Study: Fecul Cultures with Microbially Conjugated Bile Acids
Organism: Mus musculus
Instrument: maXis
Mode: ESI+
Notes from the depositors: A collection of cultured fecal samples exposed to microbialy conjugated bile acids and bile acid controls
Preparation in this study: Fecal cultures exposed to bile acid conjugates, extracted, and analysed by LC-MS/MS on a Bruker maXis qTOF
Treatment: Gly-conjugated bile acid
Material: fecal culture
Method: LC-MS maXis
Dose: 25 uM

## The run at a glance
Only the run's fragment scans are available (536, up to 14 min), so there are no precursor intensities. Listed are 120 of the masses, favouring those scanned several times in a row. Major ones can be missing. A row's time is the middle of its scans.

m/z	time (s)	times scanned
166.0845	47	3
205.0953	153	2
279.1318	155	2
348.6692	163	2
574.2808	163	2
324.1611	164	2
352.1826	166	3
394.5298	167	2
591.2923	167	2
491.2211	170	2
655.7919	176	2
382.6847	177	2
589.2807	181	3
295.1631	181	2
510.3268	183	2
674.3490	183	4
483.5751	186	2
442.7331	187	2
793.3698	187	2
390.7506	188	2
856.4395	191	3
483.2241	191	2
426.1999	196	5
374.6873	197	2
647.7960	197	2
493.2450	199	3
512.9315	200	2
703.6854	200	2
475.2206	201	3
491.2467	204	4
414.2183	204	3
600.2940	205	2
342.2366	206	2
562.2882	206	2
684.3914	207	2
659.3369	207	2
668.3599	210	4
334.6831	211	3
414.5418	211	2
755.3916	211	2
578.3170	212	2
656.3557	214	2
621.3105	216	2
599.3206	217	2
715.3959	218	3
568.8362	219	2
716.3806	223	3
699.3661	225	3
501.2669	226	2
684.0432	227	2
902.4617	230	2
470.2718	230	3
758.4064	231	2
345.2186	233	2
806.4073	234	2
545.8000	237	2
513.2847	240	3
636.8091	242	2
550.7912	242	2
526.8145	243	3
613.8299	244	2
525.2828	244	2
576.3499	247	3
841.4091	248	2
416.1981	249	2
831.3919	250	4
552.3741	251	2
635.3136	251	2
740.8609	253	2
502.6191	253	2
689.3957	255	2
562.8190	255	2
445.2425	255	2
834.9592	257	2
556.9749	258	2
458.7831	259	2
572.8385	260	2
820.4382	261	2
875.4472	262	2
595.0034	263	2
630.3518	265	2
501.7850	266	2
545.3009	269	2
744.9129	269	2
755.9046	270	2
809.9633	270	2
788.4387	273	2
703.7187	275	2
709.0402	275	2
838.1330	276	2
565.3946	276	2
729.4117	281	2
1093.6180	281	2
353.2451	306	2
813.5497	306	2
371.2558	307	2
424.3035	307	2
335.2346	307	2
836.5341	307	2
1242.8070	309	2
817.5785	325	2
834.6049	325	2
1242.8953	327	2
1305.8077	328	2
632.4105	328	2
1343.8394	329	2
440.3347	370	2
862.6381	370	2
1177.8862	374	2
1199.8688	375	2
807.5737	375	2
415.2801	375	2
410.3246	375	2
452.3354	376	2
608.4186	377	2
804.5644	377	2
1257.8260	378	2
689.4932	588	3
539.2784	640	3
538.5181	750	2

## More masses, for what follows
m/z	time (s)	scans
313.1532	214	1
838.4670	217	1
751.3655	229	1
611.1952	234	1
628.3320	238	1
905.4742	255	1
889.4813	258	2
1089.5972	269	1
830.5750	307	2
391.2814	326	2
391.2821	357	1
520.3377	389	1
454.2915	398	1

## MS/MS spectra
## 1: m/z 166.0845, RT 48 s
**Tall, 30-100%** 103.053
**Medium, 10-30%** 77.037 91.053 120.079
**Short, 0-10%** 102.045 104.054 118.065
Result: [M+H]+, C9H11NO2, NC(Cc1ccccc1)C(=O)O, Phenylalanine [level 2]. Compound class: Organic acids and derivatives / Carboxylic acids and derivatives.
Peak formulas, by exact mass:
- 120.079: C8H10N+ phenylalanine immonium
- 118.065: C8H8N+
- 103.053: C8H7+
- 91.053: C7H7+ benzyl/tropylium
- 77.037: C6H5+ phenyl

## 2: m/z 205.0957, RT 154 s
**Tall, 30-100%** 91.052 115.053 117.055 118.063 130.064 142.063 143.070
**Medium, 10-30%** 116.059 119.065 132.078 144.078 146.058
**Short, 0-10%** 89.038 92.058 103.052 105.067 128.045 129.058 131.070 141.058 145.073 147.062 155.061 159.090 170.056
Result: [M+H]+, C11H12N2O2, NC(Cc1c[nH]c2ccccc12)C(=O)O, Tryptophan [level 2] Isomers are not excluded. Belongs to Indoles and derivatives.
Peak formulas, by exact mass:
- 159.090: C10H11N2+ tryptophan immonium
- 146.058: C9H8NO+
- 142.063: C10H8N+
- 132.078: C9H10N+ (piece *Cc1c[nH]c2ccccc12)
- 130.064: C9H8N+ indolylmethyl (quinolinium)
- 118.063: C8H8N+ (piece *c1c[nH]c2ccccc12)
- 115.053: C9H7+
- 103.052: C8H7+
- 91.052: C7H7+
- 89.038: C7H5+

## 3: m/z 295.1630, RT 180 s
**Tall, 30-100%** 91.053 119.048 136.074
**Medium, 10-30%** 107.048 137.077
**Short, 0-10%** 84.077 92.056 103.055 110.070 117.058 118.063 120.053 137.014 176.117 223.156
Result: Likely H-Tyr-Leu-OH, CC(C)CC(NC(=O)C(N)Cc1ccc(O)cc1)C(=O)O or a close isomer (C15H22N2O4, [M+H]+). Likely class: Carboxylic acids and derivatives.
Peak formulas, by exact mass:
- 136.074: C8H10NO+
- 119.048: C8H7O+
- 107.048: C7H7O+
- 91.053: C7H7+
Ranked candidates for C15H22N2O4 [M+H]+:
- 0.38 H-Tyr-Leu-OH, CC(C)CC(NC(=O)C(N)Cc1ccc(O)cc1)C(=O)O
- 0.09 H-Tyr-Ile-OH, CCC(C)C(NC(=O)C(N)Cc1ccc(O)cc1)C(=O)O
- 0.53 other

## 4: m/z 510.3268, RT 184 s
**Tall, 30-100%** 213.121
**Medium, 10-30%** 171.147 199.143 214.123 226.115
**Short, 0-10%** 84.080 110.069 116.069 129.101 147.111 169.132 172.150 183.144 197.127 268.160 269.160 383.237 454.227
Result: Likely CC(C)C(N)C(=O)NC(C(=O)NC(C(=O)N1CCCC1C(=O)N1CCCC1C(=O)O)C(C)C)C(C)C or a close isomer (C25H43N5O6, [M+H]+). Likely class: Polypeptides.
Peak formulas, by exact mass:
- 226.115: C10H16N3O3+
- 213.121: C10H17N2O3+
- 199.143: C10H19N2O2+
- 197.127: C10H17N2O2+
- 171.147: C9H19N2O+
- 169.132: C9H17N2O+
- 129.101: C6H13N2O+
- 116.069: C5H10NO2+

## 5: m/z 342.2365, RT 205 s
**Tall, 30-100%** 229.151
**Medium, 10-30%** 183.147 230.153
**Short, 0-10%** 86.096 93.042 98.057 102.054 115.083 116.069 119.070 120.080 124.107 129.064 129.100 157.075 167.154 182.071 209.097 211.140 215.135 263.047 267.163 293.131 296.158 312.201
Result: diprotin A, CCC(C)C(N)C(=O)N1CCCC1C(=O)NC(C(=O)O)C(C)CC or a close isomer (C17H31N3O4, [M+H]+). Likely class: Carboxylic acids and derivatives.
Peak formulas, by exact mass:
- 229.151: C11H21N2O3+
- 215.135: C10H19N2O3+
- 183.147: C10H19N2O+
- 129.100: C6H13N2O+
- 120.080: C8H10N+
- 116.069: C5H10NO2+
- 102.054: C4H8NO2+
- 86.096: C5H12N+
Ranked candidates for C17H31N3O4 [M+H]+:
- 0.19 diprotin A, CCC(C)C(N)C(=O)N1CCCC1C(=O)NC(C(=O)O)C(C)CC
- 0.07 Leu-Pro-Ile, CCC(C)C(NC(=O)C1CCCN1C(=O)C(N)CC(C)C)C(=O)O
- 0.06 Ile-Pro-Leu, CCC(C)C(N)C(=O)N1CCCC1C(=O)NC(CC(C)C)C(=O)O
- 0.05 Leu-Pro-Leu, CC(C)CC(N)C(=O)N1CCCC1C(=O)NC(CC(C)C)C(=O)O
- 0.63 other

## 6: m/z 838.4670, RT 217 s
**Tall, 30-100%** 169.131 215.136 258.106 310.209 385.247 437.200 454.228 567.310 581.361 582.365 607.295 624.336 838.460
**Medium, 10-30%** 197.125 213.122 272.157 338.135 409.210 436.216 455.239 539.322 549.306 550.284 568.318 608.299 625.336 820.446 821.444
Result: Tentatively CC(C)CC(NC(=O)C(NC(=O)C1CCCN1C(=O)C(CCC(=O)O)NC(=O)C(N)CCC(N)=O)C(C)C)C(=O)NCC(=O)N1CCCC1C(=O)NC(C(=O)O)C(C)C or a related isomer (C38H63N9O12, [M+H]+).
Peak formulas, by exact mass:
- 838.460: C38H64N9O12+ (precursor)
- 820.446: C38H62N9O11+
- 213.122: C10H17N2O3+
- 169.131: C9H17N2O+
Ranked candidates for C38H63N9O12 [M+H]+:
- 0.30 CC(C)CC(NC(=O)C(NC(=O)C1CCCN1C(=O)C(CCC(=O)O)NC(=O)C(N)CCC(N)=O)C(C)C)C(=O)NCC(=O)N1CCCC1C(=O)NC(C(=O)O)C(C)C
- 0.70 other

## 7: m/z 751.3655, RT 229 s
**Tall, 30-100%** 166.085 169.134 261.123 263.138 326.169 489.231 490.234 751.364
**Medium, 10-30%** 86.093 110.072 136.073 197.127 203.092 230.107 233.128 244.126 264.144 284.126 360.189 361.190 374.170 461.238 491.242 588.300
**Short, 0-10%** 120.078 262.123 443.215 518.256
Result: Likely CC(C)C(NC(=O)C1CCCN1C(=O)C(N)Cc1ccc(O)cc1)C(=O)NC(CCC(=O)O)C(=O)N1CCCC1C(=O)NC(Cc1ccccc1)C(=O)O or a close isomer (C38H50N6O10, [M+H]+).
Peak formulas, by exact mass:
- 751.364: C38H51N6O10+ (precursor)
- 326.169: C15H24N3O5+
- 284.126: C17H18NO3+
- 244.126: C10H18N3O4+
- 233.128: C13H17N2O2+
- 197.127: C10H17N2O2+
- 166.085: C9H12NO2+
- 120.078: C8H10N+

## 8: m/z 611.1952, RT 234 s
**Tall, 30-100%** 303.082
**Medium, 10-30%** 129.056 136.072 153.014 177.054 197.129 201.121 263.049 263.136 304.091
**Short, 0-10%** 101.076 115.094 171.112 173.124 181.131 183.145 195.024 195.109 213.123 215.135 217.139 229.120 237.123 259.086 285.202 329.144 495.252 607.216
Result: Likely Hesperidin, COc1ccc(C2CC(=O)c3c(O)cc(OC4OC(COC5OC(C)C(O)C(O)C5O)C(O)C(O)C4O)cc3O2)cc1O or a close isomer (C28H34O15, [M+H]+). Likely class: Flavonoids.
Peak formulas, by exact mass:
- 329.144: C12H25O10+
- 303.082: C16H15O6+
- 285.202: C16H29O4+
- 229.120: C15H17O2+
- 197.129: C15H17+
- 177.054: C10H9O3+
Ranked candidates for C28H34O15 [M+H]+:
- 0.04 COc1ccc(C2CC(=O)c3c(O)cc(OC4OC(C)C(O)C(O)C4OC4OC(CO)C(O)C(O)C4O)cc3O2)cc1O
- 0.04 Hesperidin, COc1ccc(C2CC(=O)c3c(O)cc(OC4OC(COC5OC(C)C(O)C(O)C5O)C(O)C(O)C4O)cc3O2)cc1O
- 0.03 Neohesperidin, COc1ccc(C2CC(=O)c3c(O)cc(OC4OC(CO)C(O)C(O)C4OC4OC(C)C(O)C(O)C4O)cc3O2)cc1O
- 0.89 other

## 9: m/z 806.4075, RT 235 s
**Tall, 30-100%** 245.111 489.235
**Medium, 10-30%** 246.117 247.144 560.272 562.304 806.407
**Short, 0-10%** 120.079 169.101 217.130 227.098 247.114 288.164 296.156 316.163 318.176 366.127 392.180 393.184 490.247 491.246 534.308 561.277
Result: Tentatively CC(NC(=O)C(NC(=O)C(N)Cc1ccccc1)C(C)C)C(=O)N1CCCC1C(=O)NC(Cc1ccccc1)C(=O)N1CCCC1C(=O)NC(CCC(=O)O)C(=O)O or a related isomer (C41H55N7O10, [M+H]+). Likely class: Carboxylic acids and derivatives.
Peak formulas, by exact mass:
- 806.407: C41H56N7O10+ (precursor)
- 316.163: C17H22N3O3+
- 288.164: C11H22N5O4+
- 246.117: C8H16N5O4+
- 120.079: C8H10N+

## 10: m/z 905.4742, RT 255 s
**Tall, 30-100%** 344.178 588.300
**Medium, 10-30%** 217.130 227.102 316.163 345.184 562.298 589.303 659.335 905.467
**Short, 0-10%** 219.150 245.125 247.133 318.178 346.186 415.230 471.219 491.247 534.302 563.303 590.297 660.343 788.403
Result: Tentatively CC(NC(=O)C(NC(=O)C(N)Cc1ccccc1)C(C)C)C(=O)N1CCCC1C(=O)NC(Cc1ccccc1)C(=O)N1CCCC1C(=O)NC(CCC(=O)O)C(=O)NC(C(=O)O)C(C)C or a related isomer (C46H64N8O11, [M+H]+). Likely class: Carboxylic acids and derivatives.
Peak formulas, by exact mass:
- 905.467: C46H65N8O11+ (precursor)
- 318.178: C17H24N3O3+
- 316.163: C17H22N3O3+

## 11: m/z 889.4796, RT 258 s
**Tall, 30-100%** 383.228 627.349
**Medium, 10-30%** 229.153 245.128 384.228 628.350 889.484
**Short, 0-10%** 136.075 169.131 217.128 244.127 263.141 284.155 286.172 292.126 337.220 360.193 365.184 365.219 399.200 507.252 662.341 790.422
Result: Tentatively CCC(C)C(NC(=O)C1CCCN1C(=O)CNC(=O)C1CCCN1C(=O)C(Cc1ccccc1)NC(=O)C1CCCN1C(=O)C(Cc1ccc(O)cc1)NC(=O)C(N)C(C)C)C(=O)O or a related isomer (C46H64N8O10, [M+H]+). Likely class: Carboxylic acids and derivatives.
Peak formulas, by exact mass:
- 263.141: C19H19O+
- 229.153: C11H21N2O3+
- 217.128: C8H17N4O3+
- 169.131: C9H17N2O+
Ranked candidates for C46H64N8O10 [M+H]+:
- 0.38 CCC(C)C(NC(=O)C1CCCN1C(=O)CNC(=O)C1CCCN1C(=O)C(Cc1ccccc1)NC(=O)C1CCCN1C(=O)C(Cc1ccc(O)cc1)NC(=O)C(N)C(C)C)C(=O)O
- 0.62 other

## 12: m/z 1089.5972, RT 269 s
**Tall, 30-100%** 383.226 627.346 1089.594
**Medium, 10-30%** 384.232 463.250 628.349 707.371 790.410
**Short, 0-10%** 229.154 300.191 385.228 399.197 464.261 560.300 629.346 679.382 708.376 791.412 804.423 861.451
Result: Tentatively CCC(C)C(NC(=O)C1CCCN1C(=O)CNC(=O)C1CCCN1C(=O)C(Cc1ccccc1)NC(=O)C1CCCN1C(=O)C(Cc1ccc(O)cc1)NC(=O)C(NC(=O)C(CC(C)C)NC(=O)C(N)CO)C(C)C)C(=O)O or a related isomer (C55H80N10O13, [M+H]+). Likely class: Polypeptides.
Peak formulas, by exact mass:
- 1089.594: C55H81N10O13+ (precursor)
- 229.154: C11H21N2O3+

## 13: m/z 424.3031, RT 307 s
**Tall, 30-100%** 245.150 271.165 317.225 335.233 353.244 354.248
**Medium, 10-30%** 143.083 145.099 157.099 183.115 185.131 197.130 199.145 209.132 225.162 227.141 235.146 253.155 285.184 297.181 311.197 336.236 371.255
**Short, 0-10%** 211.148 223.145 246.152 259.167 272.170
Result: Tentatively 7-Ketodeoxycholic acid, CC(CCC(=O)O)C1CCC2C3C(=O)CC4CC(O)CCC4(C)C3CC(O)C12C (C24H38O5, [M+NH4]+). Likely class: Steroids and steroid derivatives.
Peak formulas, by exact mass:
- 371.255: C24H35O3+
- 353.244: C24H33O2+
- 335.233: C24H31O+
- 311.197: C21H27O2+
- 227.141: C16H19O+
- 225.162: C17H21+
- 223.145: C17H19+
- 211.148: C16H19+
- 209.132: C16H17+
- 199.145: C15H19+
- 197.130: C15H17+
- 185.131: C14H17+
- 183.115: C14H15+
- 157.099: C12H13+
- 145.099: C11H13+
- 143.083: C11H11+
Ranked candidates for C24H38O5 [M+NH4]+:
- 0.65 7-Ketodeoxycholic acid, CC(CCC(=O)O)C1CCC2C3C(=O)CC4CC(O)CCC4(C)C3CC(O)C12C
- 0.35 other

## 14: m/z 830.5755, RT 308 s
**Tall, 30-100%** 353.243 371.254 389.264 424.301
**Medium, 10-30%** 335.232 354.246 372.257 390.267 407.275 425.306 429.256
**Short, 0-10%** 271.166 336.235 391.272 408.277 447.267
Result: Comes out with scan 13, and the two masses fit one molecule, C24H38O5, as [M+NH4]+ there and [2M+NH4]+ here. Without that clue: Likely 3-alpha-7-beta-12-keto, CC(CCC(=O)O)C1CCC2C3C(O)CC4CC(O)CCC4(C)C3CC(=O)C12C (C24H38O5, [2M+NH4]+). Likely class: Steroids and steroid derivatives. This ion alone may not settle the call.
Peak formulas, by exact mass:
- 424.301: C24H42NO5+
- 407.275: C24H39O5+
- 389.264: C24H37O4+
- 371.254: C24H35O3+
- 353.243: C24H33O2+
- 335.232: C24H31O+
- 271.166: C18H23O2+

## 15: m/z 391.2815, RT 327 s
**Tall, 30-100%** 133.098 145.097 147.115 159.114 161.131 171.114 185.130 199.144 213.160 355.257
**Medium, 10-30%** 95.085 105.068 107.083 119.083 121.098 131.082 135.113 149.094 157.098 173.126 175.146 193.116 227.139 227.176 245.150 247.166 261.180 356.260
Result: Neutral formula C24H40O5 ([M+H-H2O]+); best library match cholic acid, SMILES C(CC(C)C1CCC2C3C(O)CC4CC(O)CCC4(C)C3CC(O)C12C)C(=O)O. Ambiguous: CC(CCC(=O)O)C1CCC2(O)C3C(O)CC4CC(O)CCC4(C)C3CCC12C fits too. Compound class: Steroids and steroid derivatives.
Peak formulas, by exact mass:
- 355.257: C24H35O2+
- 261.180: C17H25O2+
- 247.166: C16H23O2+
- 245.150: C16H21O2+
- 227.176: C17H23+
- 213.160: C16H21+
- 199.144: C15H19+
- 185.130: C14H17+
- 175.146: C13H19+
- 171.114: C13H15+
- 161.131: C12H17+
- 157.098: C12H13+
- 149.094: C10H13O+
- 147.115: C11H15+
- 133.098: C10H13+
- 119.083: C9H11+
- 107.083: C8H11+
- 105.068: C8H9+

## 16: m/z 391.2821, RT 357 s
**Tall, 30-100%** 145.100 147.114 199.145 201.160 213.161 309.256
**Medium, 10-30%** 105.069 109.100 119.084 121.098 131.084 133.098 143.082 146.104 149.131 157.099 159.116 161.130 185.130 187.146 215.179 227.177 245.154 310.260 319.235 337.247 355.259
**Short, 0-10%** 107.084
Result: Level 3: C24H38O4 | [M+H]+ | 12-Ketolithocholic acid or isomer | C12(C)C(=O)CC3C(CCC4CC(O)CCC43C)C1CCC2C(C)CCC(=O)O. Class: Lipids and lipid-like molecules / Steroids and steroid derivatives.
Peak formulas, by exact mass:
- 355.259: C24H35O2+
- 337.247: C24H33O+
- 309.256: C23H33+
- 227.177: C17H23+
- 215.179: C16H23+
- 213.161: C16H21+
- 201.160: C15H21+
- 199.145: C15H19+
- 187.146: C14H19+
- 185.130: C14H17+
- 161.130: C12H17+
- 159.116: C12H15+
- 157.099: C12H13+
- 149.131: C11H17+
- 147.114: C11H15+
- 145.100: C11H13+
- 133.098: C10H13+
- 131.084: C10H11+
- 121.098: C9H13+
- 119.084: C9H11+
- 109.100: C8H13+
- 107.084: C8H11+
- 105.069: C8H9+

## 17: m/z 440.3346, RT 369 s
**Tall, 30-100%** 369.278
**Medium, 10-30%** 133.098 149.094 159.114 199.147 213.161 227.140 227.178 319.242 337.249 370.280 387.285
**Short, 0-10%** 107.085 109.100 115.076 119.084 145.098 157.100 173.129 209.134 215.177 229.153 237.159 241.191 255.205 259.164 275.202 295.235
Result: Likely Cholic Acid, Methyl Ester, COC(=O)CCC(C)C1CCC2C3C(O)CC4CC(O)CCC4(C)C3CC(O)C12C or a close isomer (C25H42O5, [M+NH4]+). Likely class: Steroids and steroid derivatives.
Peak formulas, by exact mass:
- 387.285: C25H39O3+
- 369.278: C25H37O2+
- 337.249: C24H33O+
- 241.191: C18H25+
- 237.159: C18H21+
- 227.178: C17H23+
- 227.140: C16H19O+
- 215.177: C16H23+
- 213.161: C16H21+
- 209.134: C9H21O5+
- 199.147: C15H19+
- 173.129: C13H17+
- 159.114: C12H15+
- 157.100: C12H13+
- 149.094: C10H13O+
- 119.084: C9H11+
- 109.100: C8H13+
- 107.085: C8H11+
Ranked candidates for C25H42O5 [M+NH4]+:
- 0.09 Cholic Acid, Methyl Ester, COC(=O)CCC(C)C1CCC2C3C(O)CC4CC(O)CCC4(C)C3CC(O)C12C
- 0.06 COC(=O)CCC(C)C1CC(O)C2C3C(O)CC4CC(O)CCC4(C)C3CCC12C
- 0.85 other

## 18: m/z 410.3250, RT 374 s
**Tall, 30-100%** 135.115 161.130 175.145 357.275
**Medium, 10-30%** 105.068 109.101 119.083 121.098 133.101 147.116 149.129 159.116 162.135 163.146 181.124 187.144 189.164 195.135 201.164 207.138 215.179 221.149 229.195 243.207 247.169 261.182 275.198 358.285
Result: Level 3: C24H40O4 | [M+NH4]+ | Deoxycholic acid or isomer | CC(CCC(=O)O)C1CCC2C3CCC4CC(O)CCC4(C)C3CC(O)C12C Alternative with the same formula: ChenoDeoxyCholic acid (CC(CCC(=O)O)C1CCC2C3C(O)CC4CC(O)CCC4(C)C3CCC12C). Belongs to Lipids and lipid-like molecules > Steroids and steroid derivatives.
Peak formulas, by exact mass:
- 357.275: C24H37O2+
- 215.179: C16H23+
- 195.135: C12H19O2+
- 175.145: C13H19+
- 163.146: C12H19+
- 161.130: C12H17+
- 159.116: C12H15+
- 147.116: C11H15+
- 135.115: C10H15+
- 133.101: C10H13+
- 119.083: C9H11+
- 109.101: C8H13+
- 105.068: C8H9+

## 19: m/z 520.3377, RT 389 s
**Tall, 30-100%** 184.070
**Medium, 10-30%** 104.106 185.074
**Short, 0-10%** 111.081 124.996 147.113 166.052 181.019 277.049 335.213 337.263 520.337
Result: lysophosphatidylcholine; LPC 18:2; C26H50NO7P; [M+H]+.
Peak formulas, by exact mass:
- 520.337: C26H51NO7P+ (precursor)
- 184.070: C5H15NO4P+
- 104.106: C5H14NO+

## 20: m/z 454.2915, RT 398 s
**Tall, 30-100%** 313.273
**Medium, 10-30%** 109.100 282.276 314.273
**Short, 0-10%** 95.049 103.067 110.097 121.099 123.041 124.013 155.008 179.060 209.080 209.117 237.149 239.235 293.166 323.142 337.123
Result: lysophosphatidylethanolamine; LPE 16:0; C21H44NO7P; [M+H]+. The spectrum gives chain length, not branching or attachment site.
Peak formulas, by exact mass:
- 313.273: C19H37O3+
- 282.276: C18H36NO+
- 239.235: C16H31O+
- 155.008: C3H8O5P+
- 109.100: C8H13+
- 95.049: C6H7O+

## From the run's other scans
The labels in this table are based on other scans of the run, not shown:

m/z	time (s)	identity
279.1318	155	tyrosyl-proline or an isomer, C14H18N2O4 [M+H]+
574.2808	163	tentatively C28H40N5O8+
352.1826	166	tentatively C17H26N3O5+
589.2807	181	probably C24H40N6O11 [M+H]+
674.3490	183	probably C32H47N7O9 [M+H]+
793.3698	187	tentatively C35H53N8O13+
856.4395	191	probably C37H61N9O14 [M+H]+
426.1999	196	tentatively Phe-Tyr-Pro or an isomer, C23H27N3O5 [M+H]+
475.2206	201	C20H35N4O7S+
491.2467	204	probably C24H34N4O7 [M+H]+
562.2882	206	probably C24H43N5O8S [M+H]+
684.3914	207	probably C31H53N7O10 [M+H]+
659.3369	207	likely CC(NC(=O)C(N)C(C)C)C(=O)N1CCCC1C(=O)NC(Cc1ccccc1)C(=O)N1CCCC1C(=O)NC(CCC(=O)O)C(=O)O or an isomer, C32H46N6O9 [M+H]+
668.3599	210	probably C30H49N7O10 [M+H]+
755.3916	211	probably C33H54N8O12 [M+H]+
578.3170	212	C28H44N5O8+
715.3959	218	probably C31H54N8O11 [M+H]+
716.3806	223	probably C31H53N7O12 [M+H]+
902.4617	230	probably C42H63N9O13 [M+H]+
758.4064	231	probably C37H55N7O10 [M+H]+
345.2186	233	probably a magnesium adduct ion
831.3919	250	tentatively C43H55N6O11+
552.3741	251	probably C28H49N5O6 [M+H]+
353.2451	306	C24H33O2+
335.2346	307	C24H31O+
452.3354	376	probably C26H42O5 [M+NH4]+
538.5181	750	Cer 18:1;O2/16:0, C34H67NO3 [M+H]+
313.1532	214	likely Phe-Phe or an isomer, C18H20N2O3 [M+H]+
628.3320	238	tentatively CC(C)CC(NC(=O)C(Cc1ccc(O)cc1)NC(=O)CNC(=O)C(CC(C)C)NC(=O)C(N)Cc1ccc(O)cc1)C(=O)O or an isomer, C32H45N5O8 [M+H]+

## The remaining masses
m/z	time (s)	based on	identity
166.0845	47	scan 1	putatively Phenylalanine, C9H11NO2 [M+H]+
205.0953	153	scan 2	putatively Tryptophan, C11H12N2O2 [M+H]+
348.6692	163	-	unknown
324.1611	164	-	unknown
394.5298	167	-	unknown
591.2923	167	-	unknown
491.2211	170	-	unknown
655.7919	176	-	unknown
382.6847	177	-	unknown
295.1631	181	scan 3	likely H-Tyr-Leu-OH or an isomer, C15H22N2O4 [M+H]+
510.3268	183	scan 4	likely CC(C)C(N)C(=O)NC(C(=O)NC(C(=O)N1CCCC1C(=O)N1CCCC1C(=O)O)C(C)C)C(C)C or an isomer, C25H43N5O6 [M+H]+
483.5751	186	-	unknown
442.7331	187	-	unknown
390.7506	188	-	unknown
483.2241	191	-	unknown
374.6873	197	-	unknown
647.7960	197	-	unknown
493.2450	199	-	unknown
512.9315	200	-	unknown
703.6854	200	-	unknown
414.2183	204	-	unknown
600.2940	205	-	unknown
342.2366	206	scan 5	diprotin A or an isomer, C17H31N3O4 [M+H]+
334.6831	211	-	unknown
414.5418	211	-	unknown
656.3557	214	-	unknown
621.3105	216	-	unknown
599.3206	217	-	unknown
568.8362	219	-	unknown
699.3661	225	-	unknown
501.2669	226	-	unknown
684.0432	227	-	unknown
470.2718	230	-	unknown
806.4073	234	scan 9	tentatively CC(NC(=O)C(NC(=O)C(N)Cc1ccccc1)C(C)C)C(=O)N1CCCC1C(=O)NC(Cc1ccccc1)C(=O)N1CCCC1C(=O)NC(CCC(=O)O)C(=O)O or an isomer, C41H55N7O10 [M+H]+
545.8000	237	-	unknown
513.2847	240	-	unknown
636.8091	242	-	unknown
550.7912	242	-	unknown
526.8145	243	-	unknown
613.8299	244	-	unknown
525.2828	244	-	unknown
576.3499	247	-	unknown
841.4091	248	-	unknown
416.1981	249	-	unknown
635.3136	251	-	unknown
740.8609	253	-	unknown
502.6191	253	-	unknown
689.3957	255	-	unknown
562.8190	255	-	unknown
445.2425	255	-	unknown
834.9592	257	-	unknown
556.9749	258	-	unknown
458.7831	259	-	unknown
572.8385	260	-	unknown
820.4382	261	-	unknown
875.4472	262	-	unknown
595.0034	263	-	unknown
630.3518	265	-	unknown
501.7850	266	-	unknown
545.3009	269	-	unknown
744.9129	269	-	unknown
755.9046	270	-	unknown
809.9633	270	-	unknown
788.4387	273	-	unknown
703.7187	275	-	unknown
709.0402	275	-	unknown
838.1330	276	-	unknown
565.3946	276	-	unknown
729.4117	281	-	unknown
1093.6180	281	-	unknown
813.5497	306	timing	probably [2M+H]+ of the molecule that gives 830.5750 (likely 3-alpha-7-beta-12-keto)
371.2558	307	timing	probably [M+H-2H2O]+ of the molecule that gives 830.5750 (likely 3-alpha-7-beta-12-keto)
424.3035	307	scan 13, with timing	tentatively 7-Ketodeoxycholic acid, C24H38O5 [M+NH4]+, though it may just be [M+NH4]+ of the molecule that gives 830.5750 (likely 3-alpha-7-beta-12-keto)
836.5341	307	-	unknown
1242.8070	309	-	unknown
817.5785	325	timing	probably [2M+H]+ of the molecule that gives 391.2814 (putatively cholic acid or an isomer)
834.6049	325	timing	probably [2M+NH4]+ of the molecule that gives 391.2814 (putatively cholic acid or an isomer)
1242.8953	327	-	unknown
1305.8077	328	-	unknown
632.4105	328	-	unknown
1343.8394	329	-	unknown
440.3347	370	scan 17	likely Cholic Acid, Methyl Ester or an isomer, C25H42O5 [M+NH4]+
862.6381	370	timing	probably [2M+NH4]+ of the molecule that gives 440.3347 (likely Cholic Acid, Methyl Ester or an isomer)
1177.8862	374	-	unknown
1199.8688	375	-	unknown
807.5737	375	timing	probably [2M+Na]+ of the molecule that gives 410.3246 (tentatively Deoxycholic acid or an isomer)
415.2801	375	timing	probably [M+Na]+ of the molecule that gives 410.3246 (tentatively Deoxycholic acid or an isomer)
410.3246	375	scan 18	tentatively Deoxycholic acid or an isomer, C24H40O4 [M+NH4]+
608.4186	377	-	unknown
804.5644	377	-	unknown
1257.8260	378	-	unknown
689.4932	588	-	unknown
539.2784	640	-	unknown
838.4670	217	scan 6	tentatively CC(C)CC(NC(=O)C(NC(=O)C1CCCN1C(=O)C(CCC(=O)O)NC(=O)C(N)CCC(N)=O)C(C)C)C(=O)NCC(=O)N1CCCC1C(=O)NC(C(=O)O)C(C)C or an isomer, C38H63N9O12 [M+H]+
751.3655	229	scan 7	likely CC(C)C(NC(=O)C1CCCN1C(=O)C(N)Cc1ccc(O)cc1)C(=O)NC(CCC(=O)O)C(=O)N1CCCC1C(=O)NC(Cc1ccccc1)C(=O)O or an isomer, C38H50N6O10 [M+H]+
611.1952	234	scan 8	likely Hesperidin or an isomer, C28H34O15 [M+H]+
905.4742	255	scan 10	tentatively CC(NC(=O)C(NC(=O)C(N)Cc1ccccc1)C(C)C)C(=O)N1CCCC1C(=O)NC(Cc1ccccc1)C(=O)N1CCCC1C(=O)NC(CCC(=O)O)C(=O)NC(C(=O)O)C(C)C or an isomer, C46H64N8O11 [M+H]+
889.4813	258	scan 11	tentatively CCC(C)C(NC(=O)C1CCCN1C(=O)CNC(=O)C1CCCN1C(=O)C(Cc1ccccc1)NC(=O)C1CCCN1C(=O)C(Cc1ccc(O)cc1)NC(=O)C(N)C(C)C)C(=O)O or an isomer, C46H64N8O10 [M+H]+
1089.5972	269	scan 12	tentatively CCC(C)C(NC(=O)C1CCCN1C(=O)CNC(=O)C1CCCN1C(=O)C(Cc1ccccc1)NC(=O)C1CCCN1C(=O)C(Cc1ccc(O)cc1)NC(=O)C(NC(=O)C(CC(C)C)NC(=O)C(N)CO)C(C)C)C(=O)O or an isomer, C55H80N10O13 [M+H]+
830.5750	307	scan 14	likely 3-alpha-7-beta-12-keto, C24H38O5 [2M+NH4]+
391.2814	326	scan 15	putatively cholic acid or an isomer, C24H40O5 [M+H-H2O]+
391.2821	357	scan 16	tentatively 12-Ketolithocholic acid or an isomer, C24H38O4 [M+H]+
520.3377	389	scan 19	LPC 18:2, C26H50NO7P [M+H]+
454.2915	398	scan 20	LPE 16:0, C21H44NO7P [M+H]+

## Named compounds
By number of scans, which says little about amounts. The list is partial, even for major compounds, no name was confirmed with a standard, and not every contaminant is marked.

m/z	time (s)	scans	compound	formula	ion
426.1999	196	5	tentatively Phe-Tyr-Pro or an isomer	C23H27N3O5	[M+H]+
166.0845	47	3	putatively Phenylalanine	C9H11NO2	[M+H]+
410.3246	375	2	tentatively Deoxycholic acid or an isomer	C24H40O4	[M+NH4]+
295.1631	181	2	likely H-Tyr-Leu-OH or an isomer	C15H22N2O4	[M+H]+
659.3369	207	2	likely CC(NC(=O)C(N)C(C)C)C(=O)N1CCCC1C(=O)NC(Cc1ccccc1)C(=O)N1CCCC1C(=O)NC(CCC(=O)O)C(=O)O or an isomer	C32H46N6O9	[M+H]+
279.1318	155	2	tyrosyl-proline or an isomer	C14H18N2O4	[M+H]+
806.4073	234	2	tentatively CC(NC(=O)C(NC(=O)C(N)Cc1ccccc1)C(C)C)C(=O)N1CCCC1C(=O)NC(Cc1ccccc1)C(=O)N1CCCC1C(=O)NC(CCC(=O)O)C(=O)O or an isomer	C41H55N7O10	[M+H]+
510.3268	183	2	likely CC(C)C(N)C(=O)NC(C(=O)NC(C(=O)N1CCCC1C(=O)N1CCCC1C(=O)O)C(C)C)C(C)C or an isomer	C25H43N5O6	[M+H]+
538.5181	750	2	Cer 18:1;O2/16:0	C34H67NO3	[M+H]+
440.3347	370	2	likely Cholic Acid, Methyl Ester or an isomer	C25H42O5	[M+NH4]+
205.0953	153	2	putatively Tryptophan	C11H12N2O2	[M+H]+
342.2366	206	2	diprotin A or an isomer	C17H31N3O4	[M+H]+
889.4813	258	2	tentatively CCC(C)C(NC(=O)C1CCCN1C(=O)CNC(=O)C1CCCN1C(=O)C(Cc1ccccc1)NC(=O)C1CCCN1C(=O)C(Cc1ccc(O)cc1)NC(=O)C(N)C(C)C)C(=O)O or an isomer	C46H64N8O10	[M+H]+
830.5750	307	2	likely 3-alpha-7-beta-12-keto	C24H38O5	[2M+NH4]+
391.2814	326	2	putatively cholic acid or an isomer	C24H40O5	[M+H-H2O]+
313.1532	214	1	likely Phe-Phe or an isomer	C18H20N2O3	[M+H]+
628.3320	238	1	tentatively CC(C)CC(NC(=O)C(Cc1ccc(O)cc1)NC(=O)CNC(=O)C(CC(C)C)NC(=O)C(N)Cc1ccc(O)cc1)C(=O)O or an isomer	C32H45N5O8	[M+H]+
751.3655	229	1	likely CC(C)C(NC(=O)C1CCCN1C(=O)C(N)Cc1ccc(O)cc1)C(=O)NC(CCC(=O)O)C(=O)N1CCCC1C(=O)NC(Cc1ccccc1)C(=O)O or an isomer	C38H50N6O10	[M+H]+
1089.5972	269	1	tentatively CCC(C)C(NC(=O)C1CCCN1C(=O)CNC(=O)C1CCCN1C(=O)C(Cc1ccccc1)NC(=O)C1CCCN1C(=O)C(Cc1ccc(O)cc1)NC(=O)C(NC(=O)C(CC(C)C)NC(=O)C(N)CO)C(C)C)C(=O)O or an isomer	C55H80N10O13	[M+H]+
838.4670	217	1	tentatively CC(C)CC(NC(=O)C(NC(=O)C1CCCN1C(=O)C(CCC(=O)O)NC(=O)C(N)CCC(N)=O)C(C)C)C(=O)NCC(=O)N1CCCC1C(=O)NC(C(=O)O)C(C)C or an isomer	C38H63N9O12	[M+H]+
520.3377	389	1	LPC 18:2	C26H50NO7P	[M+H]+
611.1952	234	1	likely Hesperidin or an isomer	C28H34O15	[M+H]+
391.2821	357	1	tentatively 12-Ketolithocholic acid or an isomer	C24H38O4	[M+H]+
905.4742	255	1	tentatively CC(NC(=O)C(NC(=O)C(N)Cc1ccccc1)C(C)C)C(=O)N1CCCC1C(=O)NC(Cc1ccccc1)C(=O)N1CCCC1C(=O)NC(CCC(=O)O)C(=O)NC(C(=O)O)C(C)C or an isomer	C46H64N8O11	[M+H]+
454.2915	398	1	LPE 16:0	C21H44NO7P	[M+H]+